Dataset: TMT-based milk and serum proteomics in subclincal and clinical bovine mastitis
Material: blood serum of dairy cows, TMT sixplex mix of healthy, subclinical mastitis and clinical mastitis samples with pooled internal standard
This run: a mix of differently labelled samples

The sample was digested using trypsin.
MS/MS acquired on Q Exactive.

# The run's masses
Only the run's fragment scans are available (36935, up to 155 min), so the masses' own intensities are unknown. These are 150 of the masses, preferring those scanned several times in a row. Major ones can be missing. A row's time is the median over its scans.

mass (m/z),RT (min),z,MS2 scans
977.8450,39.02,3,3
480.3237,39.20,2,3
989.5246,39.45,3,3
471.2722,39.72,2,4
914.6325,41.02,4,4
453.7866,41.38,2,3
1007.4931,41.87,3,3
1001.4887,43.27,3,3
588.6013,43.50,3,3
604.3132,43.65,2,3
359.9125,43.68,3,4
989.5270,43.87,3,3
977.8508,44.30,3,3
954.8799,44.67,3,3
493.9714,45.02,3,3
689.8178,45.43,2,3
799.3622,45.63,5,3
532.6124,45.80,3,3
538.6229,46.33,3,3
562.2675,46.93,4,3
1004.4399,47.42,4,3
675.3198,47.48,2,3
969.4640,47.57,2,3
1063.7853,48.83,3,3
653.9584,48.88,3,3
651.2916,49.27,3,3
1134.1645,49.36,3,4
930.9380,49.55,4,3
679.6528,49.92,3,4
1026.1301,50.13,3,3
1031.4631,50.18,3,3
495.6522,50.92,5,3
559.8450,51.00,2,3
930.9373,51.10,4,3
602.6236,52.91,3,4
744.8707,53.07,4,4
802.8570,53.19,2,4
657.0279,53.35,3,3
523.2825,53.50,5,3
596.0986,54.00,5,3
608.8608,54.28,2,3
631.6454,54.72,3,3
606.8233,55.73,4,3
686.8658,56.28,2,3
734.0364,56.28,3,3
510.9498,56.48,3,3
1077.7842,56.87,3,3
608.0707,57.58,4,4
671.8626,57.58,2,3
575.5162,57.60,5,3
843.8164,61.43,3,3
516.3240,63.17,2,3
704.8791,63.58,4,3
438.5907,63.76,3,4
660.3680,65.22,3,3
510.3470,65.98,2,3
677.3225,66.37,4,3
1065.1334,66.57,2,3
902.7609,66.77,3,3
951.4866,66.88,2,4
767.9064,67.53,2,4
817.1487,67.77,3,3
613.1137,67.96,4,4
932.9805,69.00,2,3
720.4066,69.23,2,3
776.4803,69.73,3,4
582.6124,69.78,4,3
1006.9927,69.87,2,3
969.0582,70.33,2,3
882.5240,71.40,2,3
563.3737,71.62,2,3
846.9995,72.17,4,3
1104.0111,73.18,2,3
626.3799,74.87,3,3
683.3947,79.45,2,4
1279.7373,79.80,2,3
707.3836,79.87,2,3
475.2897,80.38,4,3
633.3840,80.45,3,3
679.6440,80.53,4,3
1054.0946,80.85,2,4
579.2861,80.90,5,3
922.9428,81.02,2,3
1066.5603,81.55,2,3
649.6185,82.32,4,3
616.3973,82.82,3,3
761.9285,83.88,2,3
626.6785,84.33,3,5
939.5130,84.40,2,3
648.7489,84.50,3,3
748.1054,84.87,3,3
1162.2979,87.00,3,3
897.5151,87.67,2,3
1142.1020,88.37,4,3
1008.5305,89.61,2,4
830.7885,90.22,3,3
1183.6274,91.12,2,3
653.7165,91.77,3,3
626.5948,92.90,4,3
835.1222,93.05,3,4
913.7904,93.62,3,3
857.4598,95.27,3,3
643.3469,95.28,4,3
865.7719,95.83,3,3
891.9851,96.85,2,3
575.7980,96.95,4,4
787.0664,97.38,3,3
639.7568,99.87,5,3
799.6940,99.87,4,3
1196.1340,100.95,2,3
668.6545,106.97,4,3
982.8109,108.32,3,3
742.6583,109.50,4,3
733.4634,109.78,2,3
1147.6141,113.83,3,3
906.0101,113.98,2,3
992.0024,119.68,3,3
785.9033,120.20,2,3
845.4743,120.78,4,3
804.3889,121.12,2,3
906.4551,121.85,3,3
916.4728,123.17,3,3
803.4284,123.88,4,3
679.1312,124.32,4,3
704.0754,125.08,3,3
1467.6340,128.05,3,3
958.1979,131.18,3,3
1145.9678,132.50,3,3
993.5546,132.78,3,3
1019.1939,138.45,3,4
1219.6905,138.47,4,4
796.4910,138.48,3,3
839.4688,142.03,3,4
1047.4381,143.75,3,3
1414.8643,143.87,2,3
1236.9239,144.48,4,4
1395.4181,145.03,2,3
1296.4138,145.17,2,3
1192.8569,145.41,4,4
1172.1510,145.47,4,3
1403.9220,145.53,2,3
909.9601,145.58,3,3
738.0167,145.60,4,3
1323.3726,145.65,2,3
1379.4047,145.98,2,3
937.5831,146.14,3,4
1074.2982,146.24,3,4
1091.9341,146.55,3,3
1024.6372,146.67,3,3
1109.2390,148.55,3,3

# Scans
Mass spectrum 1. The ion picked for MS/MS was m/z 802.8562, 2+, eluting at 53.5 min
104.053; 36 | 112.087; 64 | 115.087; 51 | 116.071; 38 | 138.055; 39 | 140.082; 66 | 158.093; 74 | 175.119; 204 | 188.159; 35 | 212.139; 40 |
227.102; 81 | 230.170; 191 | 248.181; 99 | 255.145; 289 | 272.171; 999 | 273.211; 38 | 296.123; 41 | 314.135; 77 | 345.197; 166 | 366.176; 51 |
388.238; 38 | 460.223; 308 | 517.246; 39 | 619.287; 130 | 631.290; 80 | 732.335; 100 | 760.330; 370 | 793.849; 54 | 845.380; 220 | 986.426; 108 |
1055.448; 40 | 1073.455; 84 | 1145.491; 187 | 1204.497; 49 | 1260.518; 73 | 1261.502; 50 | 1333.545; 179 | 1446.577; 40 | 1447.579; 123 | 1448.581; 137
Possible identities: {"[TMT6plex]-DDGGGEPESMEPR": 0.99}
From: Serpin family D member 1 (SERPIND1, F6R4P6)
Fragment assignments:
104.053	imm. M
112.087	imm. R-NH3
158.093	y1-NH3
175.119	y1
227.102	internal-EP
230.170	intact tag
255.145	y2-NH3
272.171	y2
296.123	internal-PES-H2O
314.135	internal-PES
345.197	b1
460.223	b2
517.246	b3
619.287	y5
631.290	b5
732.335	a6
760.330	b6
793.849	precursor-H2O++
845.380	y7
986.426	b8
1055.448	b9-H2O
1073.455	b9
1145.491	y11
1204.497	b10
1260.518	y12
1333.545	b11

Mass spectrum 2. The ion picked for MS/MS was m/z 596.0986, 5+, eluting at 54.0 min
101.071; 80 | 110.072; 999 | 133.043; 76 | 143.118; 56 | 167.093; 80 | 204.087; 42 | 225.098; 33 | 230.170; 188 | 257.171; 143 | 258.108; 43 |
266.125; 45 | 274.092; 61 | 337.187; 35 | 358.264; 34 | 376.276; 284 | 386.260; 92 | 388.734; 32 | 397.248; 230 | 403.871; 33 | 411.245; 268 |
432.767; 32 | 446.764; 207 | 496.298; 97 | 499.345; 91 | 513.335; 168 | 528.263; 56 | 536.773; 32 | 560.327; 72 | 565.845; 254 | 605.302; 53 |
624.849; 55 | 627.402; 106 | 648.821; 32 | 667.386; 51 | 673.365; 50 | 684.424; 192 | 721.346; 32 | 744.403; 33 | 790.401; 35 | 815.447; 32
Possible identities: {"[TMT6plex]-GVLQGHAVQETDDTSHQEAAC[Carbamidomethyl]HK[TMT6plex]": 0.99}
From: Alpha-1-antiproteinase (SERPINA1, P34955)
Fragment assignments:
101.071	imm. Q
110.072	imm. H
133.043	imm. C(cam)
225.098	internal-SH
230.170	intact tag
257.171	y2++
258.108	internal-QE
266.125	internal-HQ
337.187	y3++
358.264	a2
376.276	y1
386.260	b2
403.871	y8+++
411.245	b6++
446.764	b7++
496.298	b8++
499.345	b3
513.335	y2
528.263	y7-NH3++
536.773	y7++
560.327	b9++
605.302	y8++
624.849	b10++
627.402	b4
648.821	y9++
673.365	y3
684.424	b5
721.346	b18+++
744.403	y4
790.401	b13++
815.447	y5

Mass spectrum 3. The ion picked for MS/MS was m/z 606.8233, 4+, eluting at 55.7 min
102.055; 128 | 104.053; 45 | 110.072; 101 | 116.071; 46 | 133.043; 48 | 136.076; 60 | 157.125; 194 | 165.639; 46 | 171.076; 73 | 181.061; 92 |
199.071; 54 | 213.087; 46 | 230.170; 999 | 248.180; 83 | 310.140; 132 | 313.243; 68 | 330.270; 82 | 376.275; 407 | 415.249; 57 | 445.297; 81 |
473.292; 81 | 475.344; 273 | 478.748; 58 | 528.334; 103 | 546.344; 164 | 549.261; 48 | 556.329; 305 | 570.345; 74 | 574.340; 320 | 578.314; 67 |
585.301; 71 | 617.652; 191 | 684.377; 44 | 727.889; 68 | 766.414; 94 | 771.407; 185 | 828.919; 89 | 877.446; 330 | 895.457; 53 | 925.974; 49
Possible identities: {"ESK[TMT6plex]PPDSSK[TMT6plex]DEC[Carbamidomethyl]MVK[TMT6plex]": 0.99}
From: Serotransferrin (TF, Q29443)
Fragment assignments:
102.055	a1
104.053	imm. M
133.043	imm. C(cam)
199.071	b2-H2O
213.087	internal-PD
230.170	intact tag
310.140	internal-PPD
376.275	y1
445.297	internal-SK[TMT6plex]
473.292	internal-K[TMT6plex]D
475.344	y2
546.344	a3
556.329	b3-H2O
574.340	b3
585.301	y11+++
617.652	y12+++
684.377	y7++
727.889	y8++
766.414	y4
771.407	y9++
828.919	y10++
877.446	y11++
895.457	y5
925.974	y12++

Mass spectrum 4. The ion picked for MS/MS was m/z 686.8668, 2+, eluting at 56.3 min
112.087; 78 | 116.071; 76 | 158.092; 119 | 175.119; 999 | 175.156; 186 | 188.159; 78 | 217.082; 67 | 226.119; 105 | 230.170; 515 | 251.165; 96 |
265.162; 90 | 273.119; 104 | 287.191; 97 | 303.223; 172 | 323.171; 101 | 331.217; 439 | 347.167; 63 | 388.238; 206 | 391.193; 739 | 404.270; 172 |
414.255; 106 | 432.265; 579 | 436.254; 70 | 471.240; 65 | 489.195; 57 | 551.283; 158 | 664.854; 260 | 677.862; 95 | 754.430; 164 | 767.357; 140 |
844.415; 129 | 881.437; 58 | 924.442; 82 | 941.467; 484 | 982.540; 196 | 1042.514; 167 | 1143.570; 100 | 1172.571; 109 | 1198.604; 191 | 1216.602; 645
Possible identities: {"[TMT6plex]-TTPPQLDTDR": 0.99}
From: Ig-like domain-containing protein (A0AAA9T0J6)
Fragment assignments:
112.087	imm. R-NH3
158.092	y1-NH3
175.119	y1
217.082	internal-DT
226.119	internal-PQ
230.170	intact tag
273.119	y2-NH3
303.223	a1
323.171	internal-PPQ
331.217	b1
391.193	y3
404.270	a2
414.255	b2-H2O
432.265	b2
436.254	internal-PPQL
471.240	y8++
489.195	y4-NH3
551.283	internal-PPQLD
677.862	precursor-H2O++
754.430	b5
844.415	y7
924.442	y8-NH3
941.467	y8
982.540	b7
1042.514	y9
1198.604	b9

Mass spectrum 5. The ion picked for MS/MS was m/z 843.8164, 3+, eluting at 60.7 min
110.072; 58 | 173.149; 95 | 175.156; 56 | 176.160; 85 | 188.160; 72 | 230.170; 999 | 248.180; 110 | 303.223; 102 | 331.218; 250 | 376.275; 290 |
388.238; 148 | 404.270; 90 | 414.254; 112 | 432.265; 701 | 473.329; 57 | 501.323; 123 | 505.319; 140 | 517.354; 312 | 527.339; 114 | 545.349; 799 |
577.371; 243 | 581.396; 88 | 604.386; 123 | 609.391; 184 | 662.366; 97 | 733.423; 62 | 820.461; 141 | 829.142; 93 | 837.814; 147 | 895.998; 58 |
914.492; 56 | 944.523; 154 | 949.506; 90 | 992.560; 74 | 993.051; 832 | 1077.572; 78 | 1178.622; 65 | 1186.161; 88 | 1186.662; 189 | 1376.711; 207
Possible identities: {"[TMT6plex]-TTIPPGK[TMT6plex]PTTQESEVEK[TMT6plex]": 0.99}
From: Ig-like domain-containing protein (A0A3Q1LPG0)
Fragment assignments:
230.170	intact tag
303.223	a1
331.218	b1
376.275	y1
404.270	a2
414.254	b2-H2O
432.265	b2
505.319	y2
517.354	a3
527.339	b3-H2O
545.349	b3
577.371	b7++
604.386	y3
609.391	internal-PPGK[TMT6plex]
662.366	y14+++
733.423	y4
820.461	y5
837.814	precursor-H2O+++
895.998	y12++
944.523	y13++
949.506	y6
993.051	y14++
1077.572	y7
1376.711	y10

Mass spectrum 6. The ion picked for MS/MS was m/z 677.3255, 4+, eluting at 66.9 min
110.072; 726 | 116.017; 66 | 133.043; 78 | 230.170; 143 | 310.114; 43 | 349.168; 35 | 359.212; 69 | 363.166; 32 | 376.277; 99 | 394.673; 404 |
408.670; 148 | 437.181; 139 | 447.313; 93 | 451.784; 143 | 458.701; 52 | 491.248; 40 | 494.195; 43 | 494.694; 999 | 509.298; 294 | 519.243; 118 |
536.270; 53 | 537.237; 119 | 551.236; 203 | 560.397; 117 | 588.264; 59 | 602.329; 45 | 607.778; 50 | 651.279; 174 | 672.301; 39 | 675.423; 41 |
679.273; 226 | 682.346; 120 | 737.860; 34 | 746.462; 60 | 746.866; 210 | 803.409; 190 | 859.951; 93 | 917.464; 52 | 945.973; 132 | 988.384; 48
Possible identities: {"[TMT6plex]-EC[Carbamidomethyl]C[Carbamidomethyl]HGDLLEC[Carbamidomethyl]ADDRADLAK[TMT6plex]": 0.99}
From: Albumin (ALB, P02769)
Fragment assignments:
110.072	imm. H
133.043	imm. C(cam)
230.170	intact tag
310.114	internal-HGD
359.212	b1
376.277	y1
408.670	b4++
437.181	b5++
447.313	y2
451.784	y6++
491.248	a2
494.694	b6++
509.298	y7++
519.243	b2
551.236	b7++
560.397	y3
602.329	y9++
607.778	b8++
651.279	a3
672.301	b9++
675.423	y4
679.273	b3
682.346	y10++
737.860	y11-H2O++
746.462	y5
746.866	y11++
803.409	y12++
859.951	y13++
917.464	y14++
945.973	y15++
988.384	b6

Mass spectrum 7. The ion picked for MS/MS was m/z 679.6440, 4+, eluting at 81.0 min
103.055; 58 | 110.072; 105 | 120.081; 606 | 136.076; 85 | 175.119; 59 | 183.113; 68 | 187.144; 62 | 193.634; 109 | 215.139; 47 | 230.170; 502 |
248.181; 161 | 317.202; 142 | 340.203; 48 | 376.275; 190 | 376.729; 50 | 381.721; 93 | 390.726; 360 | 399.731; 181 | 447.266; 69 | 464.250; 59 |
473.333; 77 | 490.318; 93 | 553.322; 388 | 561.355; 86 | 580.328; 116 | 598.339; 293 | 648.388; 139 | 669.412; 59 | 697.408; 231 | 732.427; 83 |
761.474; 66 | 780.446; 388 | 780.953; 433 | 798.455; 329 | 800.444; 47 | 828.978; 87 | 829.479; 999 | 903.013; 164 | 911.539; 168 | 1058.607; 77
Possible identities: {"[TMT6plex]-SPPSVTLFPPSK[TMT6plex]EELSANK[TMT6plex]": 0.99}
From: a variant or close relative of IGL@ protein (IGL@, Q3T101)
Fragment assignments:
120.081	imm. F
187.144	internal-TL-CO
215.139	internal-TL
230.170	intact tag
317.202	b1
376.275	y1
490.318	y2
553.322	y11+++
561.355	y3
580.328	b4-H2O
598.339	b4
648.388	y4
669.412	a5
697.408	b5
732.427	y9++
761.474	y5
780.446	b6-H2O
780.953	y10++
798.455	b6
829.479	y11++
903.013	y12++
911.539	b7
1058.607	b8

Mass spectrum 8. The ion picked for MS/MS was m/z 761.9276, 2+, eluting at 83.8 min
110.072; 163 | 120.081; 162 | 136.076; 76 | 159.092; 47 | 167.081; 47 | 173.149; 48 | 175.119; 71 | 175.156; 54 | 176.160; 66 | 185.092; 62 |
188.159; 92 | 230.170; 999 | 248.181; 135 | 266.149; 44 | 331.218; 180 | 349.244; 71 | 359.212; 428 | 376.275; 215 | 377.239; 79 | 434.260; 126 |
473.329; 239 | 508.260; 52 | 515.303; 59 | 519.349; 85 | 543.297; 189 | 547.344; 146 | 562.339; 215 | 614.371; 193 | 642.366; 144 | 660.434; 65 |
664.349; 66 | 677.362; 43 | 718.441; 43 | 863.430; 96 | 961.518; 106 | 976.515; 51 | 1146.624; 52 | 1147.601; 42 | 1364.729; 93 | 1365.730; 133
Possible identities: {"[TMT6plex]-FGLLGEDGEK[TMT6plex]": 0.99}
From: Complement C4 (C4, P01030)
Fragment assignments:
120.081	imm. F
230.170	intact tag
349.244	a1
376.275	y1
377.239	b1
434.260	b2
519.349	a3
547.344	b3
562.339	y3
660.434	b4
677.362	y4
863.430	y6
961.518	b7
976.515	y7
1146.624	y9

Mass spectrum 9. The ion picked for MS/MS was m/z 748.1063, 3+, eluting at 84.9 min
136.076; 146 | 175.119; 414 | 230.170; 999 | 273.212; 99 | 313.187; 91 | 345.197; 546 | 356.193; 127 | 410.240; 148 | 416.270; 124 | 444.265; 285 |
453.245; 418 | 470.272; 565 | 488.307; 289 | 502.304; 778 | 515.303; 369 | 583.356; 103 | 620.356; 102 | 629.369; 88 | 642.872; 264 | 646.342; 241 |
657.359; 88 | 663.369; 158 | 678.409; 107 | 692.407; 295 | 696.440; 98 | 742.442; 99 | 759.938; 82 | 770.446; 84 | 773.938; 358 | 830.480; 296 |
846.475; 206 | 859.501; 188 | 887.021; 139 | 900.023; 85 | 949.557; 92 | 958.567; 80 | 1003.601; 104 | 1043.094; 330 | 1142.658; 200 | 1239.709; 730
Possible identities: {"[TMT6plex]-DVAMK[TMT6plex]PPSVYLLPPTR": 0.99}
From: Ig mu chain C region (A0A3Q1M032)
Fragment assignments:
136.076	imm. Y
175.119	y1
230.170	intact tag
345.197	b1
356.193	y3-NH3
416.270	a2
444.265	b2
453.245	y4-NH3
470.272	y4
502.304	b5++
515.303	b3
583.356	y5
620.356	y11++
642.872	b8++
646.342	b4
657.359	internal-PPSVYL
692.407	b9++
696.440	y6
773.938	b10++
830.480	b11++
859.501	y7
887.021	b12++
900.023	y14++
949.557	y15++
958.567	y8
1003.601	b5
1142.658	y10
1239.709	y11

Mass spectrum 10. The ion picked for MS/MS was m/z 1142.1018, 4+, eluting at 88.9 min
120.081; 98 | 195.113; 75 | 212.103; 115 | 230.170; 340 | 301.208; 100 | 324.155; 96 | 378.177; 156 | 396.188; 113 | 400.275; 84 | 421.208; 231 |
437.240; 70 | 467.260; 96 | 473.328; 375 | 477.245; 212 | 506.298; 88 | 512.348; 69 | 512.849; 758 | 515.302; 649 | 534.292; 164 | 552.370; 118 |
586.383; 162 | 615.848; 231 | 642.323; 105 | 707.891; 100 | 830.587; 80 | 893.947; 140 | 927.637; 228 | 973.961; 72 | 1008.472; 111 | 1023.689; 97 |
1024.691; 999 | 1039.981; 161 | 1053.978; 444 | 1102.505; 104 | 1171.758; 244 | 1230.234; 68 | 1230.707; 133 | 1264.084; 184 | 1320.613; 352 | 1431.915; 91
Possible identities: {"[TMT6plex]-AVDPTC[Carbamidomethyl]K[TMT6plex]PSPC[Carbamidomethyl]DC[Carbamidomethyl]C[Carbamidomethyl]PPPELPGGPSVFIFPPK[TMT6plex]PK[TMT6plex]": 0.99}
From: Ig-like domain-containing protein (A0A3Q1M3L6)
Fragment assignments:
120.081	imm. F
195.113	internal-PP
212.103	internal-PGG
230.170	intact tag
301.208	b1
324.155	internal-PPE
396.188	internal-PGGPS
400.275	b2
421.208	internal-PPPE
437.240	internal-PPEL
473.328	y2
512.849	y5++
515.302	b3
534.292	internal-PPPEL
552.370	internal-PPK[TMT6plex]
586.383	y6++
615.848	b7++
707.891	b9++
830.587	y3
893.947	b12++
927.637	y4
973.961	b13++
1024.691	y5
1053.978	b14++
1102.505	b15++
1171.758	y6
1230.234	y19++
1264.084	b18++
1320.613	b19++
1431.915	y8

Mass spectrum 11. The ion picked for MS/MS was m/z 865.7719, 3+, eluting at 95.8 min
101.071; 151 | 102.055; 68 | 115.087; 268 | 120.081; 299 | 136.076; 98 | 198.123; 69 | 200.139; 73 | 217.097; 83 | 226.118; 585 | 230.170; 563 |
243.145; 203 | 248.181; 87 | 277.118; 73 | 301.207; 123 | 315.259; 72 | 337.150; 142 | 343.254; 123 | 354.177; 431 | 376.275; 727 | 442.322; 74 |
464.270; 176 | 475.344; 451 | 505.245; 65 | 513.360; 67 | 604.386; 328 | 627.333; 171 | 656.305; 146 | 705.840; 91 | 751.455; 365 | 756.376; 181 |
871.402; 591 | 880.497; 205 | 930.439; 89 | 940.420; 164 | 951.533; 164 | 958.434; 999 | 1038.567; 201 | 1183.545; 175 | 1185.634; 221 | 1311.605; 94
Possible identities: {"[TMT6plex]-AYYEDSPQQVFSAEFEVK[TMT6plex]": 0.99}
From: Complement C3 (C3, Q2UVX4)
Fragment assignments:
101.071	imm. Q
102.055	imm. E
120.081	imm. F
136.076	imm. Y
198.123	internal-PQ-CO
226.118	internal-PQ
230.170	intact tag
277.118	internal-EF
301.207	b1
354.177	internal-PQQ
376.275	y1
464.270	b2
475.344	y2
604.386	y3
627.333	b3
751.455	y4
756.376	b4
871.402	b5
880.497	y5
930.439	a6
940.420	b6-H2O
951.533	y6
958.434	b6
1038.567	y7
1183.545	b8
1185.634	y8
1311.605	b9

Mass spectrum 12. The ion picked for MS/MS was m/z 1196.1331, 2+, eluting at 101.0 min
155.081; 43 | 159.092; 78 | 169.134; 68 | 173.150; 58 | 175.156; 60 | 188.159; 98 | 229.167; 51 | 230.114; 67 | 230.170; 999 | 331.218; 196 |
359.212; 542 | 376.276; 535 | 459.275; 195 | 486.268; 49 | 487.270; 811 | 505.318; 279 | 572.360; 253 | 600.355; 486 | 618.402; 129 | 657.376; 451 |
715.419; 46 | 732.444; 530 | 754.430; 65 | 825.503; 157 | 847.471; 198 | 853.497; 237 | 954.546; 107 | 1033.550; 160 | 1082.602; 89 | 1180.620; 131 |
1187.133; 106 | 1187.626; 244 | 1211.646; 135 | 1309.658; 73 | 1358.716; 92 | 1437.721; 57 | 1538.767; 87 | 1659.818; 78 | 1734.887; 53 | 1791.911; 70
Possible identities: {"[TMT6plex]-EQLGPVTQEFWDNLEK[TMT6plex]": 0.99}
From: Apolipoprotein A-I (APOA1, P15497)
Fragment assignments:
155.081	internal-GP
159.092	imm. W
230.114	internal-TQ
230.170	intact tag
331.218	a1
359.212	b1
376.276	y1
459.275	a2
487.270	b2
505.318	y2
572.360	a3
600.355	b3
618.402	y3
657.376	b4
715.419	y4-NH3
732.444	y4
754.430	b5
825.503	a6
847.471	y5
853.497	b6
954.546	b7
1033.550	y6
1082.602	b8
1180.620	y7
1187.133	precursor-H2O++
1187.626	precursor-NH3++
1211.646	b9
1309.658	y8
1358.716	b10
1437.721	y9
1538.767	y10
1659.818	b12
1734.887	y12
1791.911	y13

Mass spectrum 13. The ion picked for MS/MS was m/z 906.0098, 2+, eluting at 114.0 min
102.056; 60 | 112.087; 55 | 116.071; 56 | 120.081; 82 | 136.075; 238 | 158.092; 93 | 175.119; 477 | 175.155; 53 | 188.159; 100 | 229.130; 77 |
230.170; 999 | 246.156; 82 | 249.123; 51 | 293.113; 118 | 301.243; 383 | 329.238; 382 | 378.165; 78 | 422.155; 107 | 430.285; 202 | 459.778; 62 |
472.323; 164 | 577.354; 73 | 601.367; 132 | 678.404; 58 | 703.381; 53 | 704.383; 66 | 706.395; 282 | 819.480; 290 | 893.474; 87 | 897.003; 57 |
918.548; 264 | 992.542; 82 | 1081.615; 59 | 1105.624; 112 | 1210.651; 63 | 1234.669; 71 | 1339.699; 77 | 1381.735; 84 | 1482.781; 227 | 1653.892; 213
Possible identities: {"[TMT6plex]-VTFELVYEELLAR": 0.99}
From: Inter-alpha-trypsin inhibitor heavy chain H4 (ITIH4, Q3T052)
Fragment assignments:
102.056	imm. E
112.087	imm. R-NH3
120.081	imm. F
136.075	imm. Y
158.092	y1-NH3
175.119	y1
229.130	y2-NH3
230.170	intact tag
246.156	y2
249.123	internal-TF
293.113	internal-YE
301.243	a1
329.238	b1
378.165	internal-TFE
422.155	internal-YEE
430.285	b2
472.323	y4
577.354	b3
601.367	y5
678.404	a4
706.395	b4
819.480	b5
893.474	y7
897.003	precursor-H2O++
918.548	b6
992.542	y8
1081.615	b7
1105.624	y9
1210.651	b8
1234.669	y10
1339.699	b9
1381.735	y11
1482.781	y12

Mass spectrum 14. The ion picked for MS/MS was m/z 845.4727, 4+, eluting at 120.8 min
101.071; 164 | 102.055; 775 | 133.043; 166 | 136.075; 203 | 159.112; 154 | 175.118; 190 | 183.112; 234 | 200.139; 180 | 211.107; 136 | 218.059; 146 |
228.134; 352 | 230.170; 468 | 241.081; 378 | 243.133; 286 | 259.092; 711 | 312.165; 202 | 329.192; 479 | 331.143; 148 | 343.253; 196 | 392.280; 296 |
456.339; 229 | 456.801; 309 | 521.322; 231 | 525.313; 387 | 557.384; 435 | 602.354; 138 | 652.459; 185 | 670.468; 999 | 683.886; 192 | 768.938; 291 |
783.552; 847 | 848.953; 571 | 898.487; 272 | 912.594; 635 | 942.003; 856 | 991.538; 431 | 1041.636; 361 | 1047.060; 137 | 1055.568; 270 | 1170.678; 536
Possible identities: {"[TMT6plex]-IITILEEEVQVSVC[Carbamidomethyl]GLYTYGK[TMT6plex]PVPGR": 0.99}
From: Alpha-2-macroglobulin (A2M, Q7SIH1)
Fragment assignments:
101.071	imm. Q
102.055	imm. E
133.043	imm. C(cam)
136.075	imm. Y
175.118	y1
200.139	internal-VQ-CO
218.059	internal-C[Carbamidomethyl]G
228.134	internal-VQ
230.170	intact tag
241.081	internal-EE-H2O
243.133	internal-LE
259.092	internal-EE
312.165	y3-NH3
329.192	y3
331.143	internal-C[Carbamidomethyl]GL
343.253	b1
456.339	b2
525.313	y5
557.384	b3
602.354	y9++
652.459	b4-H2O
670.468	b4
683.886	y10++
768.938	y12++
783.552	b5
848.953	y13++
898.487	y14++
912.594	b6
942.003	y15++
991.538	y16++
1041.636	b7
1047.060	y17-NH3++
1055.568	y17++
1170.678	b8

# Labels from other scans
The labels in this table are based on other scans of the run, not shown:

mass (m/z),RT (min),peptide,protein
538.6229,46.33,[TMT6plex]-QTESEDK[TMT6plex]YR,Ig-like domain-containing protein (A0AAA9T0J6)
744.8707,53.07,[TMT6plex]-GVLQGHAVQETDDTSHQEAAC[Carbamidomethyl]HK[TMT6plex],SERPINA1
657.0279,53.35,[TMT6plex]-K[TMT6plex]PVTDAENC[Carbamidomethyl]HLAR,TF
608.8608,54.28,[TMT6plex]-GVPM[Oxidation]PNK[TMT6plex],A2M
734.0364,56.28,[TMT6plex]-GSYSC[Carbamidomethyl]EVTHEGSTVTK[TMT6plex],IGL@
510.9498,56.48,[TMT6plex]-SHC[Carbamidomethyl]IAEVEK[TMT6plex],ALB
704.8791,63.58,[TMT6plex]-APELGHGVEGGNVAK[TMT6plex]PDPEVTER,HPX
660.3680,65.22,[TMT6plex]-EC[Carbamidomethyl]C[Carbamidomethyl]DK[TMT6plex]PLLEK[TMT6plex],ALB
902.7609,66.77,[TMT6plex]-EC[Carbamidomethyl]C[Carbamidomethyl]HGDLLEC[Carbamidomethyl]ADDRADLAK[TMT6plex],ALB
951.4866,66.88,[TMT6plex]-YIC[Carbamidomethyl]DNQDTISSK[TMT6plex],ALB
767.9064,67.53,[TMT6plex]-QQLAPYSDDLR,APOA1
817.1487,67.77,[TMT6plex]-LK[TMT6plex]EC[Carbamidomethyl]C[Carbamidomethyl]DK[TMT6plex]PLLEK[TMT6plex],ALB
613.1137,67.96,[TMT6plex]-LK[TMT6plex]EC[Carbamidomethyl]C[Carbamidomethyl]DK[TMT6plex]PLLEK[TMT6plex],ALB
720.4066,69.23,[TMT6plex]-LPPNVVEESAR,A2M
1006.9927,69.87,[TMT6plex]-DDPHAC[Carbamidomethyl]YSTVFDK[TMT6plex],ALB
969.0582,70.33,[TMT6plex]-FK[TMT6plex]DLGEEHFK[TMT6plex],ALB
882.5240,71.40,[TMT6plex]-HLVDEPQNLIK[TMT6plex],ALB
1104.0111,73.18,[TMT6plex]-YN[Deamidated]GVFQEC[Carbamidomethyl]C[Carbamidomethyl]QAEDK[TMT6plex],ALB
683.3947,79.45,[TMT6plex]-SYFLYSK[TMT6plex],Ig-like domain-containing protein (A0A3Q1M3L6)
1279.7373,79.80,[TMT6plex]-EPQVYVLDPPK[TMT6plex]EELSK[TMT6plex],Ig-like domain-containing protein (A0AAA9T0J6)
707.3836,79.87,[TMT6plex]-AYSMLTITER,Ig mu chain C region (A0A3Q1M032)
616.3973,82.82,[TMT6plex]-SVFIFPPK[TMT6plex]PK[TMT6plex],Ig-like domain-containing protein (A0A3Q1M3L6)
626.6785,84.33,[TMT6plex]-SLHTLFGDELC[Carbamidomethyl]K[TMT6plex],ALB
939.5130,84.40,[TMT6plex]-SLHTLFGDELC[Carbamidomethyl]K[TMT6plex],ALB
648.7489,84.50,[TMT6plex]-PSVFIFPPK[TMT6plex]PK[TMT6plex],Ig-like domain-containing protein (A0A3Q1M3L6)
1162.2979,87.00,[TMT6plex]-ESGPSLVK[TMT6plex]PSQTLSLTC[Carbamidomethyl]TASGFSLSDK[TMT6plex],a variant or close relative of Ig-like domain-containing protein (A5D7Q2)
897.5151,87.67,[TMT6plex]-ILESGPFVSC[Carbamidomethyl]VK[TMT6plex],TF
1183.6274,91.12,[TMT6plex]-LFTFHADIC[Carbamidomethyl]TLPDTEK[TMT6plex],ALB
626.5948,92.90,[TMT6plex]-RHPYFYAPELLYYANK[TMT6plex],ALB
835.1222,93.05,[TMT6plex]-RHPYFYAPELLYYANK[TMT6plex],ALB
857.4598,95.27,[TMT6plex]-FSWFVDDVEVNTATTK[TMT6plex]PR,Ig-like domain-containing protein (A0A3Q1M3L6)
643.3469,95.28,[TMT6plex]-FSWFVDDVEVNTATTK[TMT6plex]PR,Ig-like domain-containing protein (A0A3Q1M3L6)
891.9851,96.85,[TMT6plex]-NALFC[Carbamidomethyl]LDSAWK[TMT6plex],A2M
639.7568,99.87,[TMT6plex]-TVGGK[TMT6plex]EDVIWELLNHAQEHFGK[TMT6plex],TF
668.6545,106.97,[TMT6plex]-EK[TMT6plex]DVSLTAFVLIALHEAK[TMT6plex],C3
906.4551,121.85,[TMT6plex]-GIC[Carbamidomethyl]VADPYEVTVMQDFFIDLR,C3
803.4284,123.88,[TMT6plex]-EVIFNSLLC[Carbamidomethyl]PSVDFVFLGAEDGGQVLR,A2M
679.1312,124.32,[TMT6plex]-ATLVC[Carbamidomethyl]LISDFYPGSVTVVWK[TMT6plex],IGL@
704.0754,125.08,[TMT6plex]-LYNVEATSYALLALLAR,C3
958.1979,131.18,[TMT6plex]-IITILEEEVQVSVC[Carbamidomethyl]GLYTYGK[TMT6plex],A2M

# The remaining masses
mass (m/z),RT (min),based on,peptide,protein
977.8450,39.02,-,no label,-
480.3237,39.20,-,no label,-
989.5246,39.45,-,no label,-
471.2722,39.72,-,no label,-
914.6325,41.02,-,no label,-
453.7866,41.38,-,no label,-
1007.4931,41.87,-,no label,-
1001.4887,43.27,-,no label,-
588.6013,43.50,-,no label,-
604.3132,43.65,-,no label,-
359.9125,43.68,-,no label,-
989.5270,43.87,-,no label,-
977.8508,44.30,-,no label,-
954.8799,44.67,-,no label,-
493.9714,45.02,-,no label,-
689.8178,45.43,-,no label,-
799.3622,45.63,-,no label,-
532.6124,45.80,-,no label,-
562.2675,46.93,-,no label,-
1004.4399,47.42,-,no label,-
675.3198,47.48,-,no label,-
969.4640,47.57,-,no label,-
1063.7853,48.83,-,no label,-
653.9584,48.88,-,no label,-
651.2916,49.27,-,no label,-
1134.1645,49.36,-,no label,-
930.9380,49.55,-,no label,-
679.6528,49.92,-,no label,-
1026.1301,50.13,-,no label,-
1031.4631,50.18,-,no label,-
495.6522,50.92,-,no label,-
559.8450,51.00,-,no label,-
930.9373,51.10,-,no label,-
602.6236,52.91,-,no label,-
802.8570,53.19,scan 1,[TMT6plex]-DDGGGEPESMEPR,SERPIND1
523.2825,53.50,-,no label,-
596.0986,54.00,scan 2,[TMT6plex]-GVLQGHAVQETDDTSHQEAAC[Carbamidomethyl]HK[TMT6plex],SERPINA1
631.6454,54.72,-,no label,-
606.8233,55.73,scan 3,ESK[TMT6plex]PPDSSK[TMT6plex]DEC[Carbamidomethyl]MVK[TMT6plex],TF
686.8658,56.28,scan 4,[TMT6plex]-TTPPQLDTDR,Ig-like domain-containing protein (A0AAA9T0J6)
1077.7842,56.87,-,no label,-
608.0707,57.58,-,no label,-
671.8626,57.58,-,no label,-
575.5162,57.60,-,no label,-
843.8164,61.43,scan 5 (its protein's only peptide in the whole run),[TMT6plex]-TTIPPGK[TMT6plex]PTTQESEVEK[TMT6plex],Ig-like domain-containing protein (A0A3Q1LPG0) (rests on one peptide)
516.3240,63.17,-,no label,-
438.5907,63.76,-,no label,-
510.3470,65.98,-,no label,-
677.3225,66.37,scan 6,[TMT6plex]-EC[Carbamidomethyl]C[Carbamidomethyl]HGDLLEC[Carbamidomethyl]ADDRADLAK[TMT6plex],ALB
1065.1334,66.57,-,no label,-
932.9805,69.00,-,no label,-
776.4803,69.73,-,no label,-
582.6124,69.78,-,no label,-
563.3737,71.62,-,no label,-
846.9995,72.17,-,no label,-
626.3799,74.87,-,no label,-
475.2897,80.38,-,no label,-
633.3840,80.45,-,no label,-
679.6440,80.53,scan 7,[TMT6plex]-SPPSVTLFPPSK[TMT6plex]EELSANK[TMT6plex],a variant or close relative of IGL@
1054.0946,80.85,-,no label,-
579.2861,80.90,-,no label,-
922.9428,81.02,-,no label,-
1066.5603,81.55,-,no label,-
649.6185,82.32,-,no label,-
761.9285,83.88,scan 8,[TMT6plex]-FGLLGEDGEK[TMT6plex],C4
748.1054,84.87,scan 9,[TMT6plex]-DVAMK[TMT6plex]PPSVYLLPPTR,Ig mu chain C region (A0A3Q1M032)
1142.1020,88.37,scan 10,[TMT6plex]-AVDPTC[Carbamidomethyl]K[TMT6plex]PSPC[Carbamidomethyl]DC[Carbamidomethyl]C[Carbamidomethyl]PPPELPGGPSVFIFPPK[TMT6plex]PK[TMT6plex],Ig-like domain-containing protein (A0A3Q1M3L6)
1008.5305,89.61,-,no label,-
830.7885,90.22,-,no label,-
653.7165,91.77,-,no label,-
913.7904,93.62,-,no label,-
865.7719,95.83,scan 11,[TMT6plex]-AYYEDSPQQVFSAEFEVK[TMT6plex],C3
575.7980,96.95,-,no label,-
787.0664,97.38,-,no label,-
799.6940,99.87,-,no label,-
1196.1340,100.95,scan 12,[TMT6plex]-EQLGPVTQEFWDNLEK[TMT6plex],APOA1
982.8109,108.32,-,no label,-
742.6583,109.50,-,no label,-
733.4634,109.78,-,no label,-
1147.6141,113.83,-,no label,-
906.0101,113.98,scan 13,[TMT6plex]-VTFELVYEELLAR,ITIH4
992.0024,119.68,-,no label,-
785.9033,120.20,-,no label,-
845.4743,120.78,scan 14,[TMT6plex]-IITILEEEVQVSVC[Carbamidomethyl]GLYTYGK[TMT6plex]PVPGR,A2M
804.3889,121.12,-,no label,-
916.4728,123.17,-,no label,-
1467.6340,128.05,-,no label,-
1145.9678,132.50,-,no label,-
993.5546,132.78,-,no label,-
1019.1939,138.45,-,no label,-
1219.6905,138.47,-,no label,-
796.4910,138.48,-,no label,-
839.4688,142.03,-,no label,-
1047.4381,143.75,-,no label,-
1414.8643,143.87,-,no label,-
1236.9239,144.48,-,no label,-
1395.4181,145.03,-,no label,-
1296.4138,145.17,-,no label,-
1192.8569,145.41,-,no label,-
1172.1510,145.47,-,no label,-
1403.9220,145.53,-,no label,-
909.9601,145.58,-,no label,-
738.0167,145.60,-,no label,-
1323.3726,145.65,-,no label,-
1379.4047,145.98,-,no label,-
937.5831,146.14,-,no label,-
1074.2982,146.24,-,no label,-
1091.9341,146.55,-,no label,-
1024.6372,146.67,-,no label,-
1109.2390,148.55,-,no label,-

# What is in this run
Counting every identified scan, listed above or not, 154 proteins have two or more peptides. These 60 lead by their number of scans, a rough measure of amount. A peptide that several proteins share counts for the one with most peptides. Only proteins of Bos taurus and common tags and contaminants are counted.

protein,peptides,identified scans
"Albumin (ALB, P02769)",207,1549
"Alpha-2-macroglobulin (A2M, Q7SIH1)",148,474
"Complement C3 (C3, Q2UVX4)",169,466
"Serotransferrin (TF, Q29443)",87,291
"IGL@ protein (IGL@, Q3T101)",58,212
Ig-like domain-containing protein (A0A3Q1M3L6),51,185
"Apolipoprotein A-I (APOA1, P15497)",47,185
Ig-like domain-containing protein (A0AAA9T0J6),19,121
Ig mu chain C region (A0A3Q1M032),51,113
"Alpha-1-antiproteinase (SERPINA1, P34955)",36,113
"Complement C4 (C4, P01030)",78,108
"Inter-alpha-trypsin inhibitor heavy chain H4 (ITIH4, Q3T052)",47,95
"Serpin A3-1 (SERPINA3-1, Q9TTE1)",32,87
"Hemopexin (HPX, Q3SZV7)",36,86
"ferroxidase (CP, A0A3Q1NJB1)",45,76
"Vitamin D-binding protein (GC, Q3MHN5)",38,73
"Complement factor H (CFH, Q28085)",40,69
"Pregnancy zone protein (LOC506828, F1MJK3)",41,65
"Haptoglobin (HP, Q2TBU0)",34,62
"Alpha-2-HS-glycoprotein (AHSG, P12763)",15,60
"Complement C5 (C5, F1MY85)",45,57
"Complement factor B (CFB, P81187)",33,57
"Fibronectin (FN1, P07589)",41,51
"Beta-casein (CSN2, P02666)",2,51
"Kininogen-1 (KNG1, P01044)",32,49
"Plasminogen (PLG, P06868)",33,47
"Gelsolin (GSN, Q3SX14)",30,46
Ig-like domain-containing protein (A5D7Q2),34,43
"Antithrombin-III (SERPINC1, P41361)",25,41
"IGK protein (IGK, Q05B55)",21,41
"Serpin A3-7 (SERPINA3-7, A2I7N3)",17,40
"Prothrombin (F2, P00735)",28,39
"Apolipoprotein A-IV (APOA4, Q32PJ2)",25,38
"Alpha-S1-casein (CSN1S1, P02662)",3,38
"Primary amine oxidase, liver isozyme (Q29437)",21,37
Protein HP-20 homolog (Q2KIT0),16,37
"Apolipoprotein B (APOB, E1BNR0)",34,36
"Histidine-rich glycoprotein (HRG, A0AAA9SPT2)",21,36
"Apolipoprotein A-II (APOA2, P81644)",9,35
"Inter-alpha-trypsin inhibitor heavy chain H1 (ITIH1, Q0VCM5)",24,34
"Alpha-1-acid glycoprotein (ORM1, Q3SZR3)",16,34
"Inter-alpha-trypsin inhibitor heavy chain 2 (ITIH2, A0AAA9RW75)",24,33
"C4b-binding protein alpha chain (C4BPA, Q28065)",24,31
"Serpin family D member 1 (SERPIND1, F6R4P6)",14,31
"Serpin A3-3 (SERPINA3-3, Q3ZEJ6) (or a close relative)",11,31
"Complement component C9 (C9, Q3MHN2)",21,30
"Alpha-2-antiplasmin (SERPINF2, P28800)",16,27
"Afamin (AFM, G3MYZ3)",21,26
"Complement factor I (CFI, A0A3Q1MIF4)",18,25
"Alpha-1B-glycoprotein (A1BG, Q2KJF1)",16,24
"Complement C3 (LOC528040, E1B805)",23,23
"Hemoglobin subunit beta (HBB, P02070)",14,23
Protein HP-25 homolog 2 (Q2KIU3),8,23
Sushi domain-containing protein (G3N0S9),12,22
"Thrombospondin-1 (THBS1, Q28178)",19,21
"Beta-2-glycoprotein 1 (APOH, P17690)",14,21
"Leucine rich alpha-2-glycoprotein 1 (LRG1, A0AAA9TBW3)",12,21
"Coagulation factor V (F5, Q28107)",20,20
"Complement component C6 (C6, Q29RU4)",18,20
"Fibrinogen beta chain (FGB, P02676)",16,18

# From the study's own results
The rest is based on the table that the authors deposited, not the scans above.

# Serum proteins in dairy cows with subclinical mastitis compared with healthy cows (Bos taurus)

Blood serum was collected from dairy cows on Croatian farms. Cows were classed as subclinical mastitis if they showed no clinical signs but had a somatic cell count above 400,000 cells/ml and a positive mastitis test, and as healthy if cell counts stayed low and the test was negative. Subclinical mastitis is an udder infection detectable only through milk changes, so any serum shift reflects a mild systemic response. Proteins were compared by TMT labelling against a pooled serum standard.

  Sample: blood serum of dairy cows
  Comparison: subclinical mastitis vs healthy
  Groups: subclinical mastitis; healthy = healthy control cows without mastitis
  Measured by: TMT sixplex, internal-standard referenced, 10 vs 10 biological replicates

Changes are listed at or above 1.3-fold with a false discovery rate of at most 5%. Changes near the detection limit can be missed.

Of 213 proteins tested, 11 were higher and 5 lower in “subclinical mastitis” than in “healthy”.

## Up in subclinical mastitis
  fibulin-1 isoform X1 (1387267896); 2.2-fold, 7/8 agree
  Selenoprotein P (SEPP1); 2-fold, 7/7 agree
  Ig gamma-2 chain C region (clone 32.2) - bovine (fragment) (89611); 1.9-fold, 8/10 agree
  Chain H, bovine Fab A01 heavy chain (1059270845); 1.8-fold, 10/10 agree
  CD59 molecule, complement regulatory protein (CD59); 1.7-fold, 8/10 agree
  immunoglobulin heavy chain variable region, partial (1293590); 1.6-fold, 8/8 agree
  immunoglobulin epsilon heavy chain variable region, partial (509264755); 1.5-fold, 7/9 agree
  plasma kallikrein precursor (KLKB1); 1.4-fold, 7/7 agree
  TPA: complement component 4 binding protein, alpha chain-like (LOC515150); 1.4-fold, 10/10 agree
  Afamin (1352911934); 1.3-fold, 9/10 agree
  complement component 4 binding protein, alpha chain precursor (C4BPA); 1.3-fold, 9/10 agree

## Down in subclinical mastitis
  Transthyretin (TTR); 1.8-fold, 10/10 agree
  pigment epithelium-derived factor precursor (SERPINF1); 1.4-fold, 10/10 agree
  TPA: antithrombin-III precursor (SERPINC1); 1.3-fold, 10/10 agree
  Pantetheinase (VNN1); 1.3-fold, 9/10 agree
  alpha-2-antiplasmin isoform X1 (1387222720); 1.3-fold, 9/10 agree

Several immunoglobulin heavy-chain entries, some of them partial sequences, are higher. This fits an antibody response. Complement regulators (C4b-binding protein, CD59) are also raised, while transthyretin, a negative acute-phase protein, is lower.